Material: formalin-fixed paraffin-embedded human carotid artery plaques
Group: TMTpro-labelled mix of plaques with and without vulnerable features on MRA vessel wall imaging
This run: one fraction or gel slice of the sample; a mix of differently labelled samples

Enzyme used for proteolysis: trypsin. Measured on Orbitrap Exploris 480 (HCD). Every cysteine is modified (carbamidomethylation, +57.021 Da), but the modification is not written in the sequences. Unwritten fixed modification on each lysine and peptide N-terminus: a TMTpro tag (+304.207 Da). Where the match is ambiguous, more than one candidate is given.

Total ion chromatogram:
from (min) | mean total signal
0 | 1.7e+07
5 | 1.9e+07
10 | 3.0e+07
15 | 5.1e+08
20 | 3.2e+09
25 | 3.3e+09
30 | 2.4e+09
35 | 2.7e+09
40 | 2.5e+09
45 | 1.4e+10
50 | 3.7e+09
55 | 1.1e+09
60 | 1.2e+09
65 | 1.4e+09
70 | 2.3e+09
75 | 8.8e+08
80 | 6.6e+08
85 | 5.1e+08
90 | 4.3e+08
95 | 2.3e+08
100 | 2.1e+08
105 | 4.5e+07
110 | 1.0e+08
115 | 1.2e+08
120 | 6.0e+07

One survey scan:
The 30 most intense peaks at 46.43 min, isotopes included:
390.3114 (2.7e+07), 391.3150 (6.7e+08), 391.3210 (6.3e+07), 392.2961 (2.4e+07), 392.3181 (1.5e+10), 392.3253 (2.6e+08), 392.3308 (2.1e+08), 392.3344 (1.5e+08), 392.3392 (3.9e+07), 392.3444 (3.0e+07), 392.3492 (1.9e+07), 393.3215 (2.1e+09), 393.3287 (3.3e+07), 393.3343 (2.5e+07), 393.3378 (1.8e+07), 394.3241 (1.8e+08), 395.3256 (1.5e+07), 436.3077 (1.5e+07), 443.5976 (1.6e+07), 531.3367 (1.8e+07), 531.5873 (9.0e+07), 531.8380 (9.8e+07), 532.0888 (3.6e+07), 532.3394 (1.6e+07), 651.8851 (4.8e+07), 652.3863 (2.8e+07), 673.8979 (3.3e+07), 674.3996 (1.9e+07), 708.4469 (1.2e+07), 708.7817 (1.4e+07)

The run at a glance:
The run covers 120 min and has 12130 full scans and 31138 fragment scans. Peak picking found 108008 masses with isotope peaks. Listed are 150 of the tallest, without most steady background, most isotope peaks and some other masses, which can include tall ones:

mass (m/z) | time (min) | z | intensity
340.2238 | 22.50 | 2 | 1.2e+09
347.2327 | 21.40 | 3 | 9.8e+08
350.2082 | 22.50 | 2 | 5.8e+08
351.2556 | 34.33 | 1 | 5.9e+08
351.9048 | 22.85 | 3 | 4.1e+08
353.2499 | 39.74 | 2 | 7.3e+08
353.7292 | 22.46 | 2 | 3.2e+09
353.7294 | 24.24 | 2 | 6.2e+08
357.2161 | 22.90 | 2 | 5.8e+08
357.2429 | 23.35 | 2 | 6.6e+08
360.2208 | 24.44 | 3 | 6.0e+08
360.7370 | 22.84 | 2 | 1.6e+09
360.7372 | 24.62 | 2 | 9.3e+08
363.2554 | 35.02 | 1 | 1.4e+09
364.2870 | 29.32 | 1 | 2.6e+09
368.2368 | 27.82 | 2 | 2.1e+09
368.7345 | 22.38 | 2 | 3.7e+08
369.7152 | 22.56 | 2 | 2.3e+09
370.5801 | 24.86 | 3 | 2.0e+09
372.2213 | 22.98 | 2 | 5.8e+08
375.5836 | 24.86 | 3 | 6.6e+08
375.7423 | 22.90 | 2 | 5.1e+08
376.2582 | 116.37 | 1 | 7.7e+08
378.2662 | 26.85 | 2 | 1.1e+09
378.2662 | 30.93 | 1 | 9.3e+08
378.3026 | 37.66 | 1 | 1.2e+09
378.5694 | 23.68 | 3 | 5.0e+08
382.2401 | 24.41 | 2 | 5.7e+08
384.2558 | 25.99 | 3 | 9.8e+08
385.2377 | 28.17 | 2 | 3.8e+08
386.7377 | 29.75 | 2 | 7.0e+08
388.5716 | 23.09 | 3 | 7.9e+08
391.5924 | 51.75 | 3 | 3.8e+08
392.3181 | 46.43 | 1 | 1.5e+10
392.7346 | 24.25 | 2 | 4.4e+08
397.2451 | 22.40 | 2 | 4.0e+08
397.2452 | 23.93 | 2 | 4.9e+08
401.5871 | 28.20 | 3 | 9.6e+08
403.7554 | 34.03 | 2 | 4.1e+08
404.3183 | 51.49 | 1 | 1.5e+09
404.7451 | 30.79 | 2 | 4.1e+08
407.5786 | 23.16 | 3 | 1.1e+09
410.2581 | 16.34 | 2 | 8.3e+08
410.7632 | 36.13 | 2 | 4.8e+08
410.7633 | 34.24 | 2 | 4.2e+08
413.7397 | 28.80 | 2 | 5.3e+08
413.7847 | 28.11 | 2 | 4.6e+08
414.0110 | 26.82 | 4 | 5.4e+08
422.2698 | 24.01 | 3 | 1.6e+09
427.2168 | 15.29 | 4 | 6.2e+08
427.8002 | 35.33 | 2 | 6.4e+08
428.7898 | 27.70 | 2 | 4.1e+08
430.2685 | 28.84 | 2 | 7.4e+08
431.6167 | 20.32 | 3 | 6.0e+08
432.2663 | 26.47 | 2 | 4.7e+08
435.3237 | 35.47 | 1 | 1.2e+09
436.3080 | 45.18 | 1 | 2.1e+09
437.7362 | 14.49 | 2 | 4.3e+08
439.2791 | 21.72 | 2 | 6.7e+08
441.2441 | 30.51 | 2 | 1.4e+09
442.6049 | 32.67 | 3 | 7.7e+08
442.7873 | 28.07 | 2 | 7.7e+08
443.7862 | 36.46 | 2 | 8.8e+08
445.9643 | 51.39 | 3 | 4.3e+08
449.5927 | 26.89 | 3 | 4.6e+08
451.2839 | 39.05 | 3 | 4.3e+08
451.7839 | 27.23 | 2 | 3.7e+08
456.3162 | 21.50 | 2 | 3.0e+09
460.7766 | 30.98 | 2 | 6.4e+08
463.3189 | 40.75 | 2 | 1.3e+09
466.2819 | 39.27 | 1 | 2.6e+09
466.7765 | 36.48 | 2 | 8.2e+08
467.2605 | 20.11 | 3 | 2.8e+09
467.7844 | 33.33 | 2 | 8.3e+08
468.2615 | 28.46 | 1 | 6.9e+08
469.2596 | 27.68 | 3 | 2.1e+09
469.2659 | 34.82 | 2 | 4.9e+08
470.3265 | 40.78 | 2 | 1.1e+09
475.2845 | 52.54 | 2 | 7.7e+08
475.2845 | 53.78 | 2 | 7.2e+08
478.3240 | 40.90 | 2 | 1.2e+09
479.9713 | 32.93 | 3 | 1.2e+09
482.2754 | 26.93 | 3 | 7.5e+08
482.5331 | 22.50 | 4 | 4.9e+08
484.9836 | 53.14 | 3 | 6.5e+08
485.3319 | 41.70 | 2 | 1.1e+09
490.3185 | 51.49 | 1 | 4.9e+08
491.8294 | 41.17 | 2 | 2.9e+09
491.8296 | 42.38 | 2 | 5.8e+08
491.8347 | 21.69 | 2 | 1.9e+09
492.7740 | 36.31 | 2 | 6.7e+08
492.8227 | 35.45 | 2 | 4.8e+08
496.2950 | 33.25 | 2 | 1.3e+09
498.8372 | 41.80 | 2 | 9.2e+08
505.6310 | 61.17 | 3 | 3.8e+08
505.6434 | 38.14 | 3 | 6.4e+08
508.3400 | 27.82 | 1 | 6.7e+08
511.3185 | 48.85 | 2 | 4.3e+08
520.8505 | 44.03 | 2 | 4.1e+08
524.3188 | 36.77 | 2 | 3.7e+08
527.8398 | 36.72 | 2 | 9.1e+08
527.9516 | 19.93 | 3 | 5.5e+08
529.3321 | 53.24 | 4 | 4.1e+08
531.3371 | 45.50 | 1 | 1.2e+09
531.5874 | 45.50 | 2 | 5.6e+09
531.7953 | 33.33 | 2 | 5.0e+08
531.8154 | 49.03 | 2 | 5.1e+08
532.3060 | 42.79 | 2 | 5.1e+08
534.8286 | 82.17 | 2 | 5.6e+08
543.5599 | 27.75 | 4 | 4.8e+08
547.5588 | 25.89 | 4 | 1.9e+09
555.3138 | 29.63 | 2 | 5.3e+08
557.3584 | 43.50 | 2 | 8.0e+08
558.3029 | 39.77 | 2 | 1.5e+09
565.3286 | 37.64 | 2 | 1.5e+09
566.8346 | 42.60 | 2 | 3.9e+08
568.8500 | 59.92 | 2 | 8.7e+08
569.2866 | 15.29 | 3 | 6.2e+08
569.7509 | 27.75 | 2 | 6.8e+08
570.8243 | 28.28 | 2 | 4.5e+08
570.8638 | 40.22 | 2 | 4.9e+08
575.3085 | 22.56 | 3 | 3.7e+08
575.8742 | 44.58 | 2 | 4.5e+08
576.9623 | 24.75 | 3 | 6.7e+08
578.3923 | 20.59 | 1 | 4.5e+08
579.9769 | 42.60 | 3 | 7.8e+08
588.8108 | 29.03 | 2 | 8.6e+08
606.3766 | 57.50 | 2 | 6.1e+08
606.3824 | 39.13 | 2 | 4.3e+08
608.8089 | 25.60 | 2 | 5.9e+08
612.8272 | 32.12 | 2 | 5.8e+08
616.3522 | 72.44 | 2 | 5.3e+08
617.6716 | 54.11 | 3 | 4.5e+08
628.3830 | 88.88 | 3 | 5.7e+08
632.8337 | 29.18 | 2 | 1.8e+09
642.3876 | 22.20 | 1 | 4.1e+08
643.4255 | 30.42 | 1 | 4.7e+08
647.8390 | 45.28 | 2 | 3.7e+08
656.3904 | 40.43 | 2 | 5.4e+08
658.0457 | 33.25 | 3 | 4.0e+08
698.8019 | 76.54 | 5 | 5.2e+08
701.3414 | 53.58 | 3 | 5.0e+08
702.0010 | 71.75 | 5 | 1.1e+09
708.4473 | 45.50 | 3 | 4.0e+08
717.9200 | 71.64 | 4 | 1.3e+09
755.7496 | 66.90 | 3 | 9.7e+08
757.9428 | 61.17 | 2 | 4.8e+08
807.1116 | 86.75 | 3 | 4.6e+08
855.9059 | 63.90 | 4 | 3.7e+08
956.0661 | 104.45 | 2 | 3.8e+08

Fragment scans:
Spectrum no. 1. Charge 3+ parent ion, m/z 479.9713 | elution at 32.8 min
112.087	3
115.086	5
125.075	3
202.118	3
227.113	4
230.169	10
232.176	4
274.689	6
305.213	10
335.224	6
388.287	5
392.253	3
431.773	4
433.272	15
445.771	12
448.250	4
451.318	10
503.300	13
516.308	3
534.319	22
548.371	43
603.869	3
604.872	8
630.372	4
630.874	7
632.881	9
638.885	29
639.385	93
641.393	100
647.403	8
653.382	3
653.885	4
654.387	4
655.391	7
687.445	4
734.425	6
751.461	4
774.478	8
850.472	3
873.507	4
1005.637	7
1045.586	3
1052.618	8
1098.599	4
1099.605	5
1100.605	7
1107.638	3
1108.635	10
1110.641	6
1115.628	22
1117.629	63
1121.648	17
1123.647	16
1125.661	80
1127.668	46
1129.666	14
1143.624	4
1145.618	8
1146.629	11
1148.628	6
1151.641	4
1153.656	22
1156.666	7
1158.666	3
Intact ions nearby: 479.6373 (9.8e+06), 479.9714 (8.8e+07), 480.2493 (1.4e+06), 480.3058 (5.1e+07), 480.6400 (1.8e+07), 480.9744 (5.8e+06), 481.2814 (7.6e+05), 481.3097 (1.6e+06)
Ions assigned: {"451.318": "y1+", "548.371": "y2+", "274.689": "y2++", "1005.637": "y6+", "433.272": "b1+", "534.319": "b2+", "647.403": "b3+", "445.771": "b5++", "687.445": "y3-NH3+", "774.478": "y4-NH3+", "516.308": "b2-H2O+", "630.372": "b3-NH3+", "873.507": "b5-NH3+", "112.087": "R-NH3 immonium", "305.213": "whole tag"}
Match: QTISRPK - 0.99
Source protein: Immunoglobulin heavy constant mu (IGHM, P01871) (or a close relative)

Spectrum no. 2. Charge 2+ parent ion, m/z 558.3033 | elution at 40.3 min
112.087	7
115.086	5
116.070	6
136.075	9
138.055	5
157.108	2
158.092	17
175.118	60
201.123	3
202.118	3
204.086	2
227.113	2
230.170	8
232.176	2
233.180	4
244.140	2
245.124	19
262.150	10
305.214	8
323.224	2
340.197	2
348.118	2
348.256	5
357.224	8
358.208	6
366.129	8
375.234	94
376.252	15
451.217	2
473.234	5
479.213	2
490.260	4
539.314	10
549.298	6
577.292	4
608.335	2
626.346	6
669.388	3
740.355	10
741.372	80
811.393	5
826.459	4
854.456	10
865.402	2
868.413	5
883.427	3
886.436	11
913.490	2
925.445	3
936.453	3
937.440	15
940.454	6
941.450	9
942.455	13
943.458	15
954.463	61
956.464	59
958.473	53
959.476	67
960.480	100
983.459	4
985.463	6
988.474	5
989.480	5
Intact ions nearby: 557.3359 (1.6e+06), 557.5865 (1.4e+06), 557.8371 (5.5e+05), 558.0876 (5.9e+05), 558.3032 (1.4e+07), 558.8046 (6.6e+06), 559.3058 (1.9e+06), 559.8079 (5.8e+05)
Ions assigned: {"175.118": "y1+", "262.150": "y2+", "375.234": "y3+", "490.260": "y4+", "577.292": "y5+", "740.355": "y6+", "376.252": "b1+", "539.314": "b2+", "626.346": "b3+", "741.372": "b4+", "854.456": "b5+", "157.108": "y1-H2O+", "158.092": "y1-NH3+", "244.140": "y2-H2O+", "245.124": "y2-NH3+", "357.224": "y3-H2O+", "358.208": "y3-NH3+", "473.234": "y4-NH3+", "608.335": "b3-H2O+", "348.256": "a1+", "826.459": "a5+", "549.298": "precursor-H2O++", "201.123": "LS internal", "348.118": "YSD-H2O internal", "366.129": "YSD internal", "479.213": "YSDL internal", "112.087": "R-NH3 immonium", "136.075": "Y immonium", "305.214": "whole tag"}
Match: AYSDLSR - 0.99
Source protein: Serum amyloid P-component (APCS, P02743)

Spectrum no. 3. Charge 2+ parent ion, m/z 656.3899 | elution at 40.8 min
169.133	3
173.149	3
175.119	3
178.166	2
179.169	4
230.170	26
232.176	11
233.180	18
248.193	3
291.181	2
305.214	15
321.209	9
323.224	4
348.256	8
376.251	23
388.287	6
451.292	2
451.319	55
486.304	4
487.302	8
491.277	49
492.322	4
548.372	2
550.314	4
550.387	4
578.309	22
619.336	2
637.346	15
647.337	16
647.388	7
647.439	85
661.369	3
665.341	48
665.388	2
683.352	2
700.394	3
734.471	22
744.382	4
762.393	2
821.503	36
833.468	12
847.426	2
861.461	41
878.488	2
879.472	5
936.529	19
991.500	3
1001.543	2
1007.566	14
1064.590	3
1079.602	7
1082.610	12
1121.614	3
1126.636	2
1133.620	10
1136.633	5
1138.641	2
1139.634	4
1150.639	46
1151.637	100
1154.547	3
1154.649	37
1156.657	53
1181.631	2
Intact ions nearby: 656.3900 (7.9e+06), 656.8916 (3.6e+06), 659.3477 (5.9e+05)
Ions assigned: {"451.319": "y1+", "550.387": "y2+", "647.439": "y3+", "734.471": "y4+", "821.503": "y5+", "936.529": "y6+", "376.251": "b1+", "491.277": "b2+", "578.309": "b3+", "665.341": "b4+", "762.393": "b5+", "861.461": "b6+", "647.337": "b4-H2O+", "744.382": "b5-H2O+", "348.256": "a1+", "550.314": "a3+", "637.346": "a4+", "833.468": "a6+", "647.388": "precursor-H2O++", "305.214": "whole tag"}
Match: ADSSPVK - 0.99
Source protein: Immunoglobulin lambda constant 2 (IGLC2, P0DOY2) (or a close relative)

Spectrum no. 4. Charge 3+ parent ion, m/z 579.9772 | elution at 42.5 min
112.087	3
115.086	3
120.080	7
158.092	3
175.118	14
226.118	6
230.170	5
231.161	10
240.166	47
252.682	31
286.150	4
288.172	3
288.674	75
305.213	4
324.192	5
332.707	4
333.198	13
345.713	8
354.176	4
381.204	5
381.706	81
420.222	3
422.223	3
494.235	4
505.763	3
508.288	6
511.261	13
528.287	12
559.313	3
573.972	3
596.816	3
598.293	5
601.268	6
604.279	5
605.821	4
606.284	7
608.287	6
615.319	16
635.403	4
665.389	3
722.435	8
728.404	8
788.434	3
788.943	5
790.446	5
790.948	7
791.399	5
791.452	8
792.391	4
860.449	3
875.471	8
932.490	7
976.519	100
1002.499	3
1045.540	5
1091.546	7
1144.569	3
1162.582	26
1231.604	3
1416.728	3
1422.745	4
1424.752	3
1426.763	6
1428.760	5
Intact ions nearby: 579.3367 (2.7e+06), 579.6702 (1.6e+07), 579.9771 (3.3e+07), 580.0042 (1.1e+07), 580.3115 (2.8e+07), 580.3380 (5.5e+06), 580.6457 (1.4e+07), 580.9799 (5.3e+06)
Ions assigned: {"175.118": "y1+", "528.287": "y4+", "615.319": "y5+", "728.404": "y6+", "875.471": "y7+", "976.519": "y8+", "1091.546": "y9+", "1162.582": "y10+", "231.161": "b1++", "288.674": "b2++", "324.192": "b3++", "381.706": "b4++", "505.763": "b6++", "605.821": "b8++", "158.092": "y1-NH3+", "286.150": "y2-NH3+", "511.261": "y4-NH3+", "598.293": "y5-NH3+", "1144.569": "y10-H2O+", "559.313": "b2-NH3+", "596.816": "b8-H2O++", "573.972": "precursor-H2O+++", "226.118": "PQ internal", "354.176": "PQQ internal", "112.087": "R-NH3 immonium", "120.080": "F immonium", "305.213": "whole tag"}
Match: RN[+0.9840]AN[+0.9840]TFISPQQR - 0.99
Source protein: Matrix Gla protein (MGP, P08493)

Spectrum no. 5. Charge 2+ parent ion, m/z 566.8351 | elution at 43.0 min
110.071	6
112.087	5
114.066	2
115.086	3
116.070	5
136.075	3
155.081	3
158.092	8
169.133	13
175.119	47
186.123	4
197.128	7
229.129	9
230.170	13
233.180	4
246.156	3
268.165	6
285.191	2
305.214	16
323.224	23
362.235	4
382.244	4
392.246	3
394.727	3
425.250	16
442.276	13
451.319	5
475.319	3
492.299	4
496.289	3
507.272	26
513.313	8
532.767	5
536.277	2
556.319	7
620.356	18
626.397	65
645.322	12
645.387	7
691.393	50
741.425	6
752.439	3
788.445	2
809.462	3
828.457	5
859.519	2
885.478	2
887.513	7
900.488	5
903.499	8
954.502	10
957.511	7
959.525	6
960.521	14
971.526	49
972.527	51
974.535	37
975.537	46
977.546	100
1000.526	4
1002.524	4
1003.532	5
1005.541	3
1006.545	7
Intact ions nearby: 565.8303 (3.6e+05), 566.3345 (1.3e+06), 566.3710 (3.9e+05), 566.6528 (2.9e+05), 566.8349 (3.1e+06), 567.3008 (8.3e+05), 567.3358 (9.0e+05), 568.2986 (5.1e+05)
Ions assigned: {"175.119": "y1+", "246.156": "y2+", "442.276": "y4+", "513.313": "y5+", "626.397": "y6+", "741.425": "y7+", "392.246": "b1+", "507.272": "b2+", "620.356": "b3+", "691.393": "b4+", "788.445": "b5+", "887.513": "b6+", "158.092": "y1-NH3+", "229.129": "y2-NH3+", "425.250": "y4-NH3+", "496.289": "y5-NH3+", "859.519": "a6+", "268.165": "APV internal", "112.087": "R-NH3 immonium", "305.214": "whole tag"}
Match: SDIAPVAR - 0.99
Source protein: Alpha-2-macroglobulin (A2M, P01023)

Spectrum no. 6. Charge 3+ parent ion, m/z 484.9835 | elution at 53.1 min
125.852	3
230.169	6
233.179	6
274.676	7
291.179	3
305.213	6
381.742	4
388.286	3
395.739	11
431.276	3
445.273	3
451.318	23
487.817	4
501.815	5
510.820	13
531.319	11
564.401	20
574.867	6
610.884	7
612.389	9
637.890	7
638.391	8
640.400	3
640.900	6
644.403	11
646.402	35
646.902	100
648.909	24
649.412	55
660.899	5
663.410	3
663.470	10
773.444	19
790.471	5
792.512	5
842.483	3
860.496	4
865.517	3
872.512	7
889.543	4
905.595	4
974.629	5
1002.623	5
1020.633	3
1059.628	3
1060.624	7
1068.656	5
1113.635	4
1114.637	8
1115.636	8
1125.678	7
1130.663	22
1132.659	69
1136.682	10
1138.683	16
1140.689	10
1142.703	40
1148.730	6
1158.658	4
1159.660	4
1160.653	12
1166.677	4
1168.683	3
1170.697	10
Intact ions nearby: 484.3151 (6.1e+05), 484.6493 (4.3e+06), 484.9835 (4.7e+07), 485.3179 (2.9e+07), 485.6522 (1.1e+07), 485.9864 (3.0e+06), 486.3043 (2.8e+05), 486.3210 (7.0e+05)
Ions assigned: {"451.318": "y1+", "564.401": "y2+", "663.470": "y3+", "792.512": "y4+", "905.595": "y5+", "274.676": "b2++", "790.471": "b4+", "395.739": "b4++", "889.543": "b5+", "445.273": "b5++", "1002.623": "b6+", "501.815": "b6++", "531.319": "b2-NH3+", "644.403": "b3-NH3+", "773.444": "b4-NH3+", "872.512": "b5-NH3+", "974.629": "a6+", "305.213": "whole tag"}
Match: SRIEVLK - 0.99
Source protein: Fibrinogen alpha chain (FGA, P02671)

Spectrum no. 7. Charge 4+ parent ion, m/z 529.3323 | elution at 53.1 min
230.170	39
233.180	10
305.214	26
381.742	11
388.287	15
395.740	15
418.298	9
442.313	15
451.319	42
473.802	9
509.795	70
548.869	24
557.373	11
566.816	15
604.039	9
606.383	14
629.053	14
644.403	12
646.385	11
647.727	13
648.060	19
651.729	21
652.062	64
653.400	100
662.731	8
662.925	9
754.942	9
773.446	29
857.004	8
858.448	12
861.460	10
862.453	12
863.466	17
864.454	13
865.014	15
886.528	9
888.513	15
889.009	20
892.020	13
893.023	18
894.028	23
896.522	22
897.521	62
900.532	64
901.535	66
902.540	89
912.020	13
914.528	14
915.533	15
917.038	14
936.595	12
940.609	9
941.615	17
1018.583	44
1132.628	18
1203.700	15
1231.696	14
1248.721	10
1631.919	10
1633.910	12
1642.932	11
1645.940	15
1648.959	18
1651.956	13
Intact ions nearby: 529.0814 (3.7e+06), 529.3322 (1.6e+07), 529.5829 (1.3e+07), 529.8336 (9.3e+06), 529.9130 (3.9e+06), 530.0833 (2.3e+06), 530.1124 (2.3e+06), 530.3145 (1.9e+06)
Ions assigned: {"451.319": "y1+", "442.313": "y2++", "548.869": "y4++", "606.383": "y5++", "662.925": "y6++", "418.298": "b1+", "395.740": "b4++", "1018.583": "b6+", "509.795": "b6++", "1132.628": "b7+", "566.816": "b7++", "1231.696": "b8+", "557.373": "b2-NH3+", "644.403": "b3-NH3+", "773.446": "b4-NH3+", "886.528": "b5-NH3+", "1203.700": "a8+", "305.214": "whole tag"}
Match: LRSEIDNVKK - 0.99
Source protein: Keratin, type II cytoskeletal 1 (KRT1, P04264) (or a close relative), a common contaminant

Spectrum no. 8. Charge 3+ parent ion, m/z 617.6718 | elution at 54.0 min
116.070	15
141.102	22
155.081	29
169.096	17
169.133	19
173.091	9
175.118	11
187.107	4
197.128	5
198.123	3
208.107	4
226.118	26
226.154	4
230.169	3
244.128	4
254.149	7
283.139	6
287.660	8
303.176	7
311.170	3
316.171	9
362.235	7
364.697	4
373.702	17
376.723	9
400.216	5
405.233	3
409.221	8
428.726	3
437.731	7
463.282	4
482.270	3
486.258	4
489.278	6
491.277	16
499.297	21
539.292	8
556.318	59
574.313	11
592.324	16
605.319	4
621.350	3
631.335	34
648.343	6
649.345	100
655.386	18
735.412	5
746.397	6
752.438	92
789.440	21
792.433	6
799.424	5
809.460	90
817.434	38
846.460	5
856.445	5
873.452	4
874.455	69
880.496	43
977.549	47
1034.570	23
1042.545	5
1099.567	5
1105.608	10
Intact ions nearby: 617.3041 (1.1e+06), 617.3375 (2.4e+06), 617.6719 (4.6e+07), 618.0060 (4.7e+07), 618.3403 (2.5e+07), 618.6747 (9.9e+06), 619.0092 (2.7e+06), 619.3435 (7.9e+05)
Ions assigned: {"175.118": "y1+", "303.176": "y3+", "499.297": "y5+", "556.318": "y6+", "655.386": "y7+", "752.438": "y8+", "376.723": "y8++", "809.460": "y9+", "405.233": "y9++", "880.496": "y10+", "977.549": "y11+", "489.278": "y11++", "1034.570": "y12+", "1105.608": "y13+", "362.235": "b1+", "491.277": "b2+", "592.324": "b3+", "649.345": "b4+", "746.397": "b5+", "817.434": "b6+", "874.455": "b7+", "1042.545": "b9+", "1099.567": "b10+", "482.270": "y5-NH3+", "539.292": "y6-NH3+", "735.412": "y8-NH3+", "792.433": "y9-NH3+", "574.313": "b3-H2O+", "631.335": "b4-H2O+", "799.424": "b6-H2O+", "856.445": "b7-H2O+", "463.282": "a2+", "621.350": "a4+", "789.440": "a6+", "846.460": "a7+", "141.102": "PA-CO internal", "155.081": "GP internal", "169.096": "PA internal", "169.133": "PV-CO internal", "197.128": "PV internal", "226.118": "GPA internal", "254.149": "GPV internal", "283.139": "GPAG internal", "311.170": "GPVG internal"}
Match: GETGPAGPAGPVGPVGAR - 0.99
Source protein: Collagen alpha-1(I) chain (COL1A1, P02452)

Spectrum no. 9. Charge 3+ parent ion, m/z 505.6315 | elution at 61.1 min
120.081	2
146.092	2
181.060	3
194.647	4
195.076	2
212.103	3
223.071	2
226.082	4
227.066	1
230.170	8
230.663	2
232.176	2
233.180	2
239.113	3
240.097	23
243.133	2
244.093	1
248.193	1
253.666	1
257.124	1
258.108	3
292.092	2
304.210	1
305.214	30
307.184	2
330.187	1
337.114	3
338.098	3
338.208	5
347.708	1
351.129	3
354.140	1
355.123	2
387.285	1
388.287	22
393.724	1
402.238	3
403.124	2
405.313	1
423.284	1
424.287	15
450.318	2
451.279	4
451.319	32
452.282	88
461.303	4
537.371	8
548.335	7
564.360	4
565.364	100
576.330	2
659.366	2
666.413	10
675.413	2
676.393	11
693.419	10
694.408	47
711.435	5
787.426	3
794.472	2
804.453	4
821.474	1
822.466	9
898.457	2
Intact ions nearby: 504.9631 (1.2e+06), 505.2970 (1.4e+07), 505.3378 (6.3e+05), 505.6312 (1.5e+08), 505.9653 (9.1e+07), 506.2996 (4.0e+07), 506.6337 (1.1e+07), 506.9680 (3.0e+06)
Ions assigned: {"451.319": "y1+", "693.419": "y3+", "821.474": "y4+", "452.282": "b1+", "565.364": "b2+", "694.408": "b3+", "822.466": "b4+", "548.335": "y2-NH3+", "675.413": "y3-H2O+", "676.393": "b3-H2O+", "804.453": "b4-H2O+", "424.287": "a1+", "537.371": "a2+", "666.413": "a3+", "794.472": "a4+", "240.097": "EQ-H2O internal", "243.133": "LE internal", "257.124": "QQ internal", "258.108": "EQ internal", "120.081": "F immonium", "305.214": "whole tag"}
Match: FLEQQNK - 0.95
Source protein: Vimentin (VIM, P08670) (or a close relative)

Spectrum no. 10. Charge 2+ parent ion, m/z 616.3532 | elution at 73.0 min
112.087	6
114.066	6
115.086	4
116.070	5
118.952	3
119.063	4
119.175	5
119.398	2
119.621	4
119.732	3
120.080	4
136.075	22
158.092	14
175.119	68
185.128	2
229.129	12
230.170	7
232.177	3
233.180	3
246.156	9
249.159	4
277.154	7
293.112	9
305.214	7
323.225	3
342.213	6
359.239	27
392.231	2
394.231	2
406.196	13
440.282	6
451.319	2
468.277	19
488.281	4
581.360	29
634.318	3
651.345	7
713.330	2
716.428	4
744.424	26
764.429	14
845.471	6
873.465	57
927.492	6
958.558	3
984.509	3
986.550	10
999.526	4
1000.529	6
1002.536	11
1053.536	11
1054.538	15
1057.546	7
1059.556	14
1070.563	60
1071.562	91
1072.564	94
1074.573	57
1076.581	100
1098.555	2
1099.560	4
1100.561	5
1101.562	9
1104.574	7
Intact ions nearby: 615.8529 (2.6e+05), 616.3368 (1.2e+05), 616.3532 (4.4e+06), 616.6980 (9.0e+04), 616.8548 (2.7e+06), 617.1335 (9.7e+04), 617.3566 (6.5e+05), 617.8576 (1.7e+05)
Ions assigned: {"175.119": "y1+", "246.156": "y2+", "359.239": "y3+", "488.281": "y4+", "651.345": "y5+", "764.429": "y6+", "468.277": "b1+", "581.360": "b2+", "744.424": "b3+", "873.465": "b4+", "986.550": "b5+", "158.092": "y1-NH3+", "229.129": "y2-NH3+", "342.213": "y3-NH3+", "634.318": "y5-NH3+", "440.282": "a1+", "716.428": "a3+", "845.471": "a4+", "958.558": "a5+", "406.196": "LYE internal", "112.087": "R-NH3 immonium", "136.075": "Y immonium", "305.214": "whole tag"}
Match: YLYEIAR - 0.99
Source protein: Albumin (ALB, P02768)

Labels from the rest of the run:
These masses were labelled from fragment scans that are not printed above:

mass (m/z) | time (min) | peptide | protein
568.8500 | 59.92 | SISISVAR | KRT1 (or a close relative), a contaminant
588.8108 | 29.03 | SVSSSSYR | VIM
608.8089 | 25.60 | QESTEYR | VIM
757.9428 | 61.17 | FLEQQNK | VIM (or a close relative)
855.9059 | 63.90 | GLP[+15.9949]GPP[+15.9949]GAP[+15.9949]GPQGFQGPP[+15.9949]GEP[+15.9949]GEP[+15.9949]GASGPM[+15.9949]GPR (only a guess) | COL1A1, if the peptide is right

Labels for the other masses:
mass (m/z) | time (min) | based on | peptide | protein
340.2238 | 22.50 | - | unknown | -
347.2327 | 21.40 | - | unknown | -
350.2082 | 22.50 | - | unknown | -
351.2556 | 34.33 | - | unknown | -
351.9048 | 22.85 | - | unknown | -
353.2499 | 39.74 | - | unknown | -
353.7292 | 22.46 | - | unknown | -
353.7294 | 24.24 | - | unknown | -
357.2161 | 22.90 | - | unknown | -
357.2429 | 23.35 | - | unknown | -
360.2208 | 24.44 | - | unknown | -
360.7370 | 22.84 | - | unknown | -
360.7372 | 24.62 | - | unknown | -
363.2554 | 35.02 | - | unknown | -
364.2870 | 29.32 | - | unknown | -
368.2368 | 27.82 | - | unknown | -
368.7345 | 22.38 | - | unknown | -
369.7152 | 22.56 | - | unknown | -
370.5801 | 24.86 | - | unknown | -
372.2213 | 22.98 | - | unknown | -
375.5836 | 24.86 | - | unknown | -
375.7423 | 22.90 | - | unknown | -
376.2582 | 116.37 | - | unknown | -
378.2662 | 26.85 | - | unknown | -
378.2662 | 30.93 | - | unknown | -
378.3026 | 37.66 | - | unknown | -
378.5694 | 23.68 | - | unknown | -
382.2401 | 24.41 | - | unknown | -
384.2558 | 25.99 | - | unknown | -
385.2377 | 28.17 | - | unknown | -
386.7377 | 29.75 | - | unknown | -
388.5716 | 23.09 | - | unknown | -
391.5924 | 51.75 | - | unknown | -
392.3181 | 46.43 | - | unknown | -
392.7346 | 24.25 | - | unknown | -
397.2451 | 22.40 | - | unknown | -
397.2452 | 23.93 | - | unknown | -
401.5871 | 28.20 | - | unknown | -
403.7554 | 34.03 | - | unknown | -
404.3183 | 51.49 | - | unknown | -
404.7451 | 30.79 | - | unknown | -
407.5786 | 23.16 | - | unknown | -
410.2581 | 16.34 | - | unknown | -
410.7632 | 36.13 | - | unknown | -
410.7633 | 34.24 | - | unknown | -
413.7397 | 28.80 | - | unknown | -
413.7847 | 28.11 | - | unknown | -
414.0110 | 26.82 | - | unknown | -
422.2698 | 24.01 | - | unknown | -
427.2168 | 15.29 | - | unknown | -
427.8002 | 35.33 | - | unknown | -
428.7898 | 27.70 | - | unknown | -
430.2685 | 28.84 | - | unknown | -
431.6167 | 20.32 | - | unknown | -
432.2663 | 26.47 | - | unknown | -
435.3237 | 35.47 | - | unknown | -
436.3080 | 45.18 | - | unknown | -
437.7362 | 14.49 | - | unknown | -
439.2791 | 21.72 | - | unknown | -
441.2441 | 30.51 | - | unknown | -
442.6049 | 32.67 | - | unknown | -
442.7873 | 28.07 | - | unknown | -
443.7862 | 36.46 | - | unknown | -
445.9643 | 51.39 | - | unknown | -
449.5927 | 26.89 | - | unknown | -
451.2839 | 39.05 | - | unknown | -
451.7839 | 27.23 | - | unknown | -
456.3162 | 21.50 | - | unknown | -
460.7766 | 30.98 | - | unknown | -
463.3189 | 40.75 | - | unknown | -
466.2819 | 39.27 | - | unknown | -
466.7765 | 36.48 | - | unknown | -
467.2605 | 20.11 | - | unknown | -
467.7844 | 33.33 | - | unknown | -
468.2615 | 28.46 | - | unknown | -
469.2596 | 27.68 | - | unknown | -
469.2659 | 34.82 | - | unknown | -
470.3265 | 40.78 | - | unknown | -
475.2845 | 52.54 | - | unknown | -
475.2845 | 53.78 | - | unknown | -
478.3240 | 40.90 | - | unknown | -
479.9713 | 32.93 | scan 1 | QTISRPK | IGHM (or a close relative)
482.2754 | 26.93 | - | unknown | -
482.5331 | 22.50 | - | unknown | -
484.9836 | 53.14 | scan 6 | SRIEVLK | FGA
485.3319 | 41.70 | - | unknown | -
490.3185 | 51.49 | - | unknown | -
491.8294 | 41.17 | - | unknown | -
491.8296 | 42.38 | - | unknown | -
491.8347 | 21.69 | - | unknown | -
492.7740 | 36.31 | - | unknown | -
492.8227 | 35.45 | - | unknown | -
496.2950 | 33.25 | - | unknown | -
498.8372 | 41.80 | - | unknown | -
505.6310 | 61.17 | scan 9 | FLEQQNK | VIM (or a close relative)
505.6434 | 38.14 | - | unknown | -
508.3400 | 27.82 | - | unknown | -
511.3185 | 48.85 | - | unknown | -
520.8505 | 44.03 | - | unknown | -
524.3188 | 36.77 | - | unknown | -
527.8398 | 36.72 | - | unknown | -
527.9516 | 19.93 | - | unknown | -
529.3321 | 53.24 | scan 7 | LRSEIDNVKK | KRT1 (or a close relative), a contaminant
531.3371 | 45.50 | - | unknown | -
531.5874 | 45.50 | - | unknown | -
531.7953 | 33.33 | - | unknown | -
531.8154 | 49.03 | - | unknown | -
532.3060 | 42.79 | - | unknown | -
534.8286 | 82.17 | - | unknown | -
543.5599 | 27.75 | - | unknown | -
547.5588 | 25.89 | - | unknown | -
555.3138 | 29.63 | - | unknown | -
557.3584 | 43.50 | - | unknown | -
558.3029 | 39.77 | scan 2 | AYSDLSR | APCS
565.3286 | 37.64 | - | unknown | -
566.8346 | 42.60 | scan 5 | SDIAPVAR | A2M
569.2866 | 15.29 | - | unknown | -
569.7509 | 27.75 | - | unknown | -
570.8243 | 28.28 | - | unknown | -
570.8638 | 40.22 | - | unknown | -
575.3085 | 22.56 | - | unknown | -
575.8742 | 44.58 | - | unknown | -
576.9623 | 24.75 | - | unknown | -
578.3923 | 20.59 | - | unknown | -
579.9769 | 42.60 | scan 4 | RN[+0.9840]AN[+0.9840]TFISPQQR | MGP
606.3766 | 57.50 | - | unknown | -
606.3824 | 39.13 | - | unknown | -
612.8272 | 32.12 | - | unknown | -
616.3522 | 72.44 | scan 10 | YLYEIAR | ALB
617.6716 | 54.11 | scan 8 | GETGPAGPAGPVGPVGAR | COL1A1
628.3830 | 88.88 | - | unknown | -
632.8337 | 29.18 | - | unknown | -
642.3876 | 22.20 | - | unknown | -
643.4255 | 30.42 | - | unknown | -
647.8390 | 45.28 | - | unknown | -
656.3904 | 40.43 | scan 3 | ADSSPVK | IGLC2 (or a close relative)
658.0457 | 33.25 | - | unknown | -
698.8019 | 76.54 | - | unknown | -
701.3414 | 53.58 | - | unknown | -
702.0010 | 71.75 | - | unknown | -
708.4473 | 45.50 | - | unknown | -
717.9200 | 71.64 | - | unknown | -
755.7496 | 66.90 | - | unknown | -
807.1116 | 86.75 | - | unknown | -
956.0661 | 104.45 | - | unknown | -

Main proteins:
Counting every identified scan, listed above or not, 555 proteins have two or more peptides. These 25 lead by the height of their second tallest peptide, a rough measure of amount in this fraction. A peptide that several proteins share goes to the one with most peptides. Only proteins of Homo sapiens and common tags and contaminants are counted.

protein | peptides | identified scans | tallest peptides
Vimentin (VIM, P08670) | 46 | 102 | 8.6e+08 5.9e+08 4.8e+08
Keratin, type II cytoskeletal 1 (KRT1, P04264), a common contaminant | 38 | 73 | 8.7e+08 4.1e+08 2.6e+08
Collagen alpha-1(I) chain (COL1A1, P02452) | 35 | 62 | 4.5e+08 3.7e+08 1.6e+08
Albumin (ALB, P02768) | 46 | 71 | 5.3e+08 2.8e+08 1.6e+08
Keratin, type I cytoskeletal 9 (KRT9, P35527), a common contaminant | 24 | 43 | 3.1e+08 2.7e+08 2.4e+08
Basement membrane-specific heparan sulfate proteoglycan core protein (HSPG2, P98160) | 39 | 47 | 2.8e+08 2.4e+08 2.3e+08
Immunoglobulin heavy constant mu (IGHM, P01871) (or a close relative) | 9 | 17 | 1.2e+09 1.7e+08 1.6e+06
Serine protease 1 (PRSS1, P00760, Bos taurus), a common contaminant | 19 | 94 | 1.7e+08 1.5e+08 3.6e+07
Collagen alpha-3(VI) chain (COL6A3, P12111) | 67 | 82 | 2.0e+08 1.5e+08 1.0e+08
Keratin, type I cytoskeletal 10 (KRT10, P13645), a common contaminant | 23 | 34 | 3.3e+08 1.5e+08 1.4e+08
Fibrinogen alpha chain (FGA, P02671) | 29 | 42 | 6.5e+08 1.4e+08 2.7e+07
Histone H2B type 1-K (H2BC12, O60814) (or a close relative) | 6 | 10 | 2.9e+08 1.4e+08 9.4e+06
Fibrinogen gamma chain (FGG, P02679) | 24 | 44 | 1.8e+08 1.3e+08 1.1e+08
Apolipoprotein B-100 (APOB, P04114) | 82 | 101 | 1.2e+08 1.1e+08 9.4e+07
Collagen alpha-2(I) chain (COL1A2, P08123) | 26 | 40 | 3.4e+08 1.1e+08 4.5e+07
Fibrillin-1 (FBN1, P35555) | 19 | 21 | 1.3e+08 1.1e+08 6.9e+07
Complement C3 (C3, P01024) | 46 | 59 | 1.4e+08 1.0e+08 7.1e+07
Serum amyloid P-component (APCS, P02743) | 4 | 14 | 1.5e+09 9.6e+07 2.8e+07
Immunoglobulin gamma-1 heavy chain (P0DOX5) (or a close relative) | 14 | 25 | 9.9e+07 8.4e+07 1.8e+07
Apolipoprotein A-I (APOA1, P02647) | 22 | 36 | 1.2e+08 8.3e+07 6.0e+07
Vitronectin (VTN, P04004) | 16 | 32 | 1.2e+08 8.1e+07 5.9e+07
Actin, cytoplasmic 2 (ACTG1, P63261) (or a close relative) | 22 | 50 | 2.1e+08 7.8e+07 7.4e+07
Keratin, type II cytoskeletal 5 (KRT5, P13647), a common contaminant | 11 | 11 | 1.2e+08 6.9e+07 1.1e+07
Transgelin (TAGLN, Q01995) | 20 | 41 | 2.5e+08 6.8e+07 4.4e+07
Caveolae-associated protein 1 (CAVIN1, Q6NZI2) | 6 | 6 | 1.4e+08 6.3e+07 3.4e+06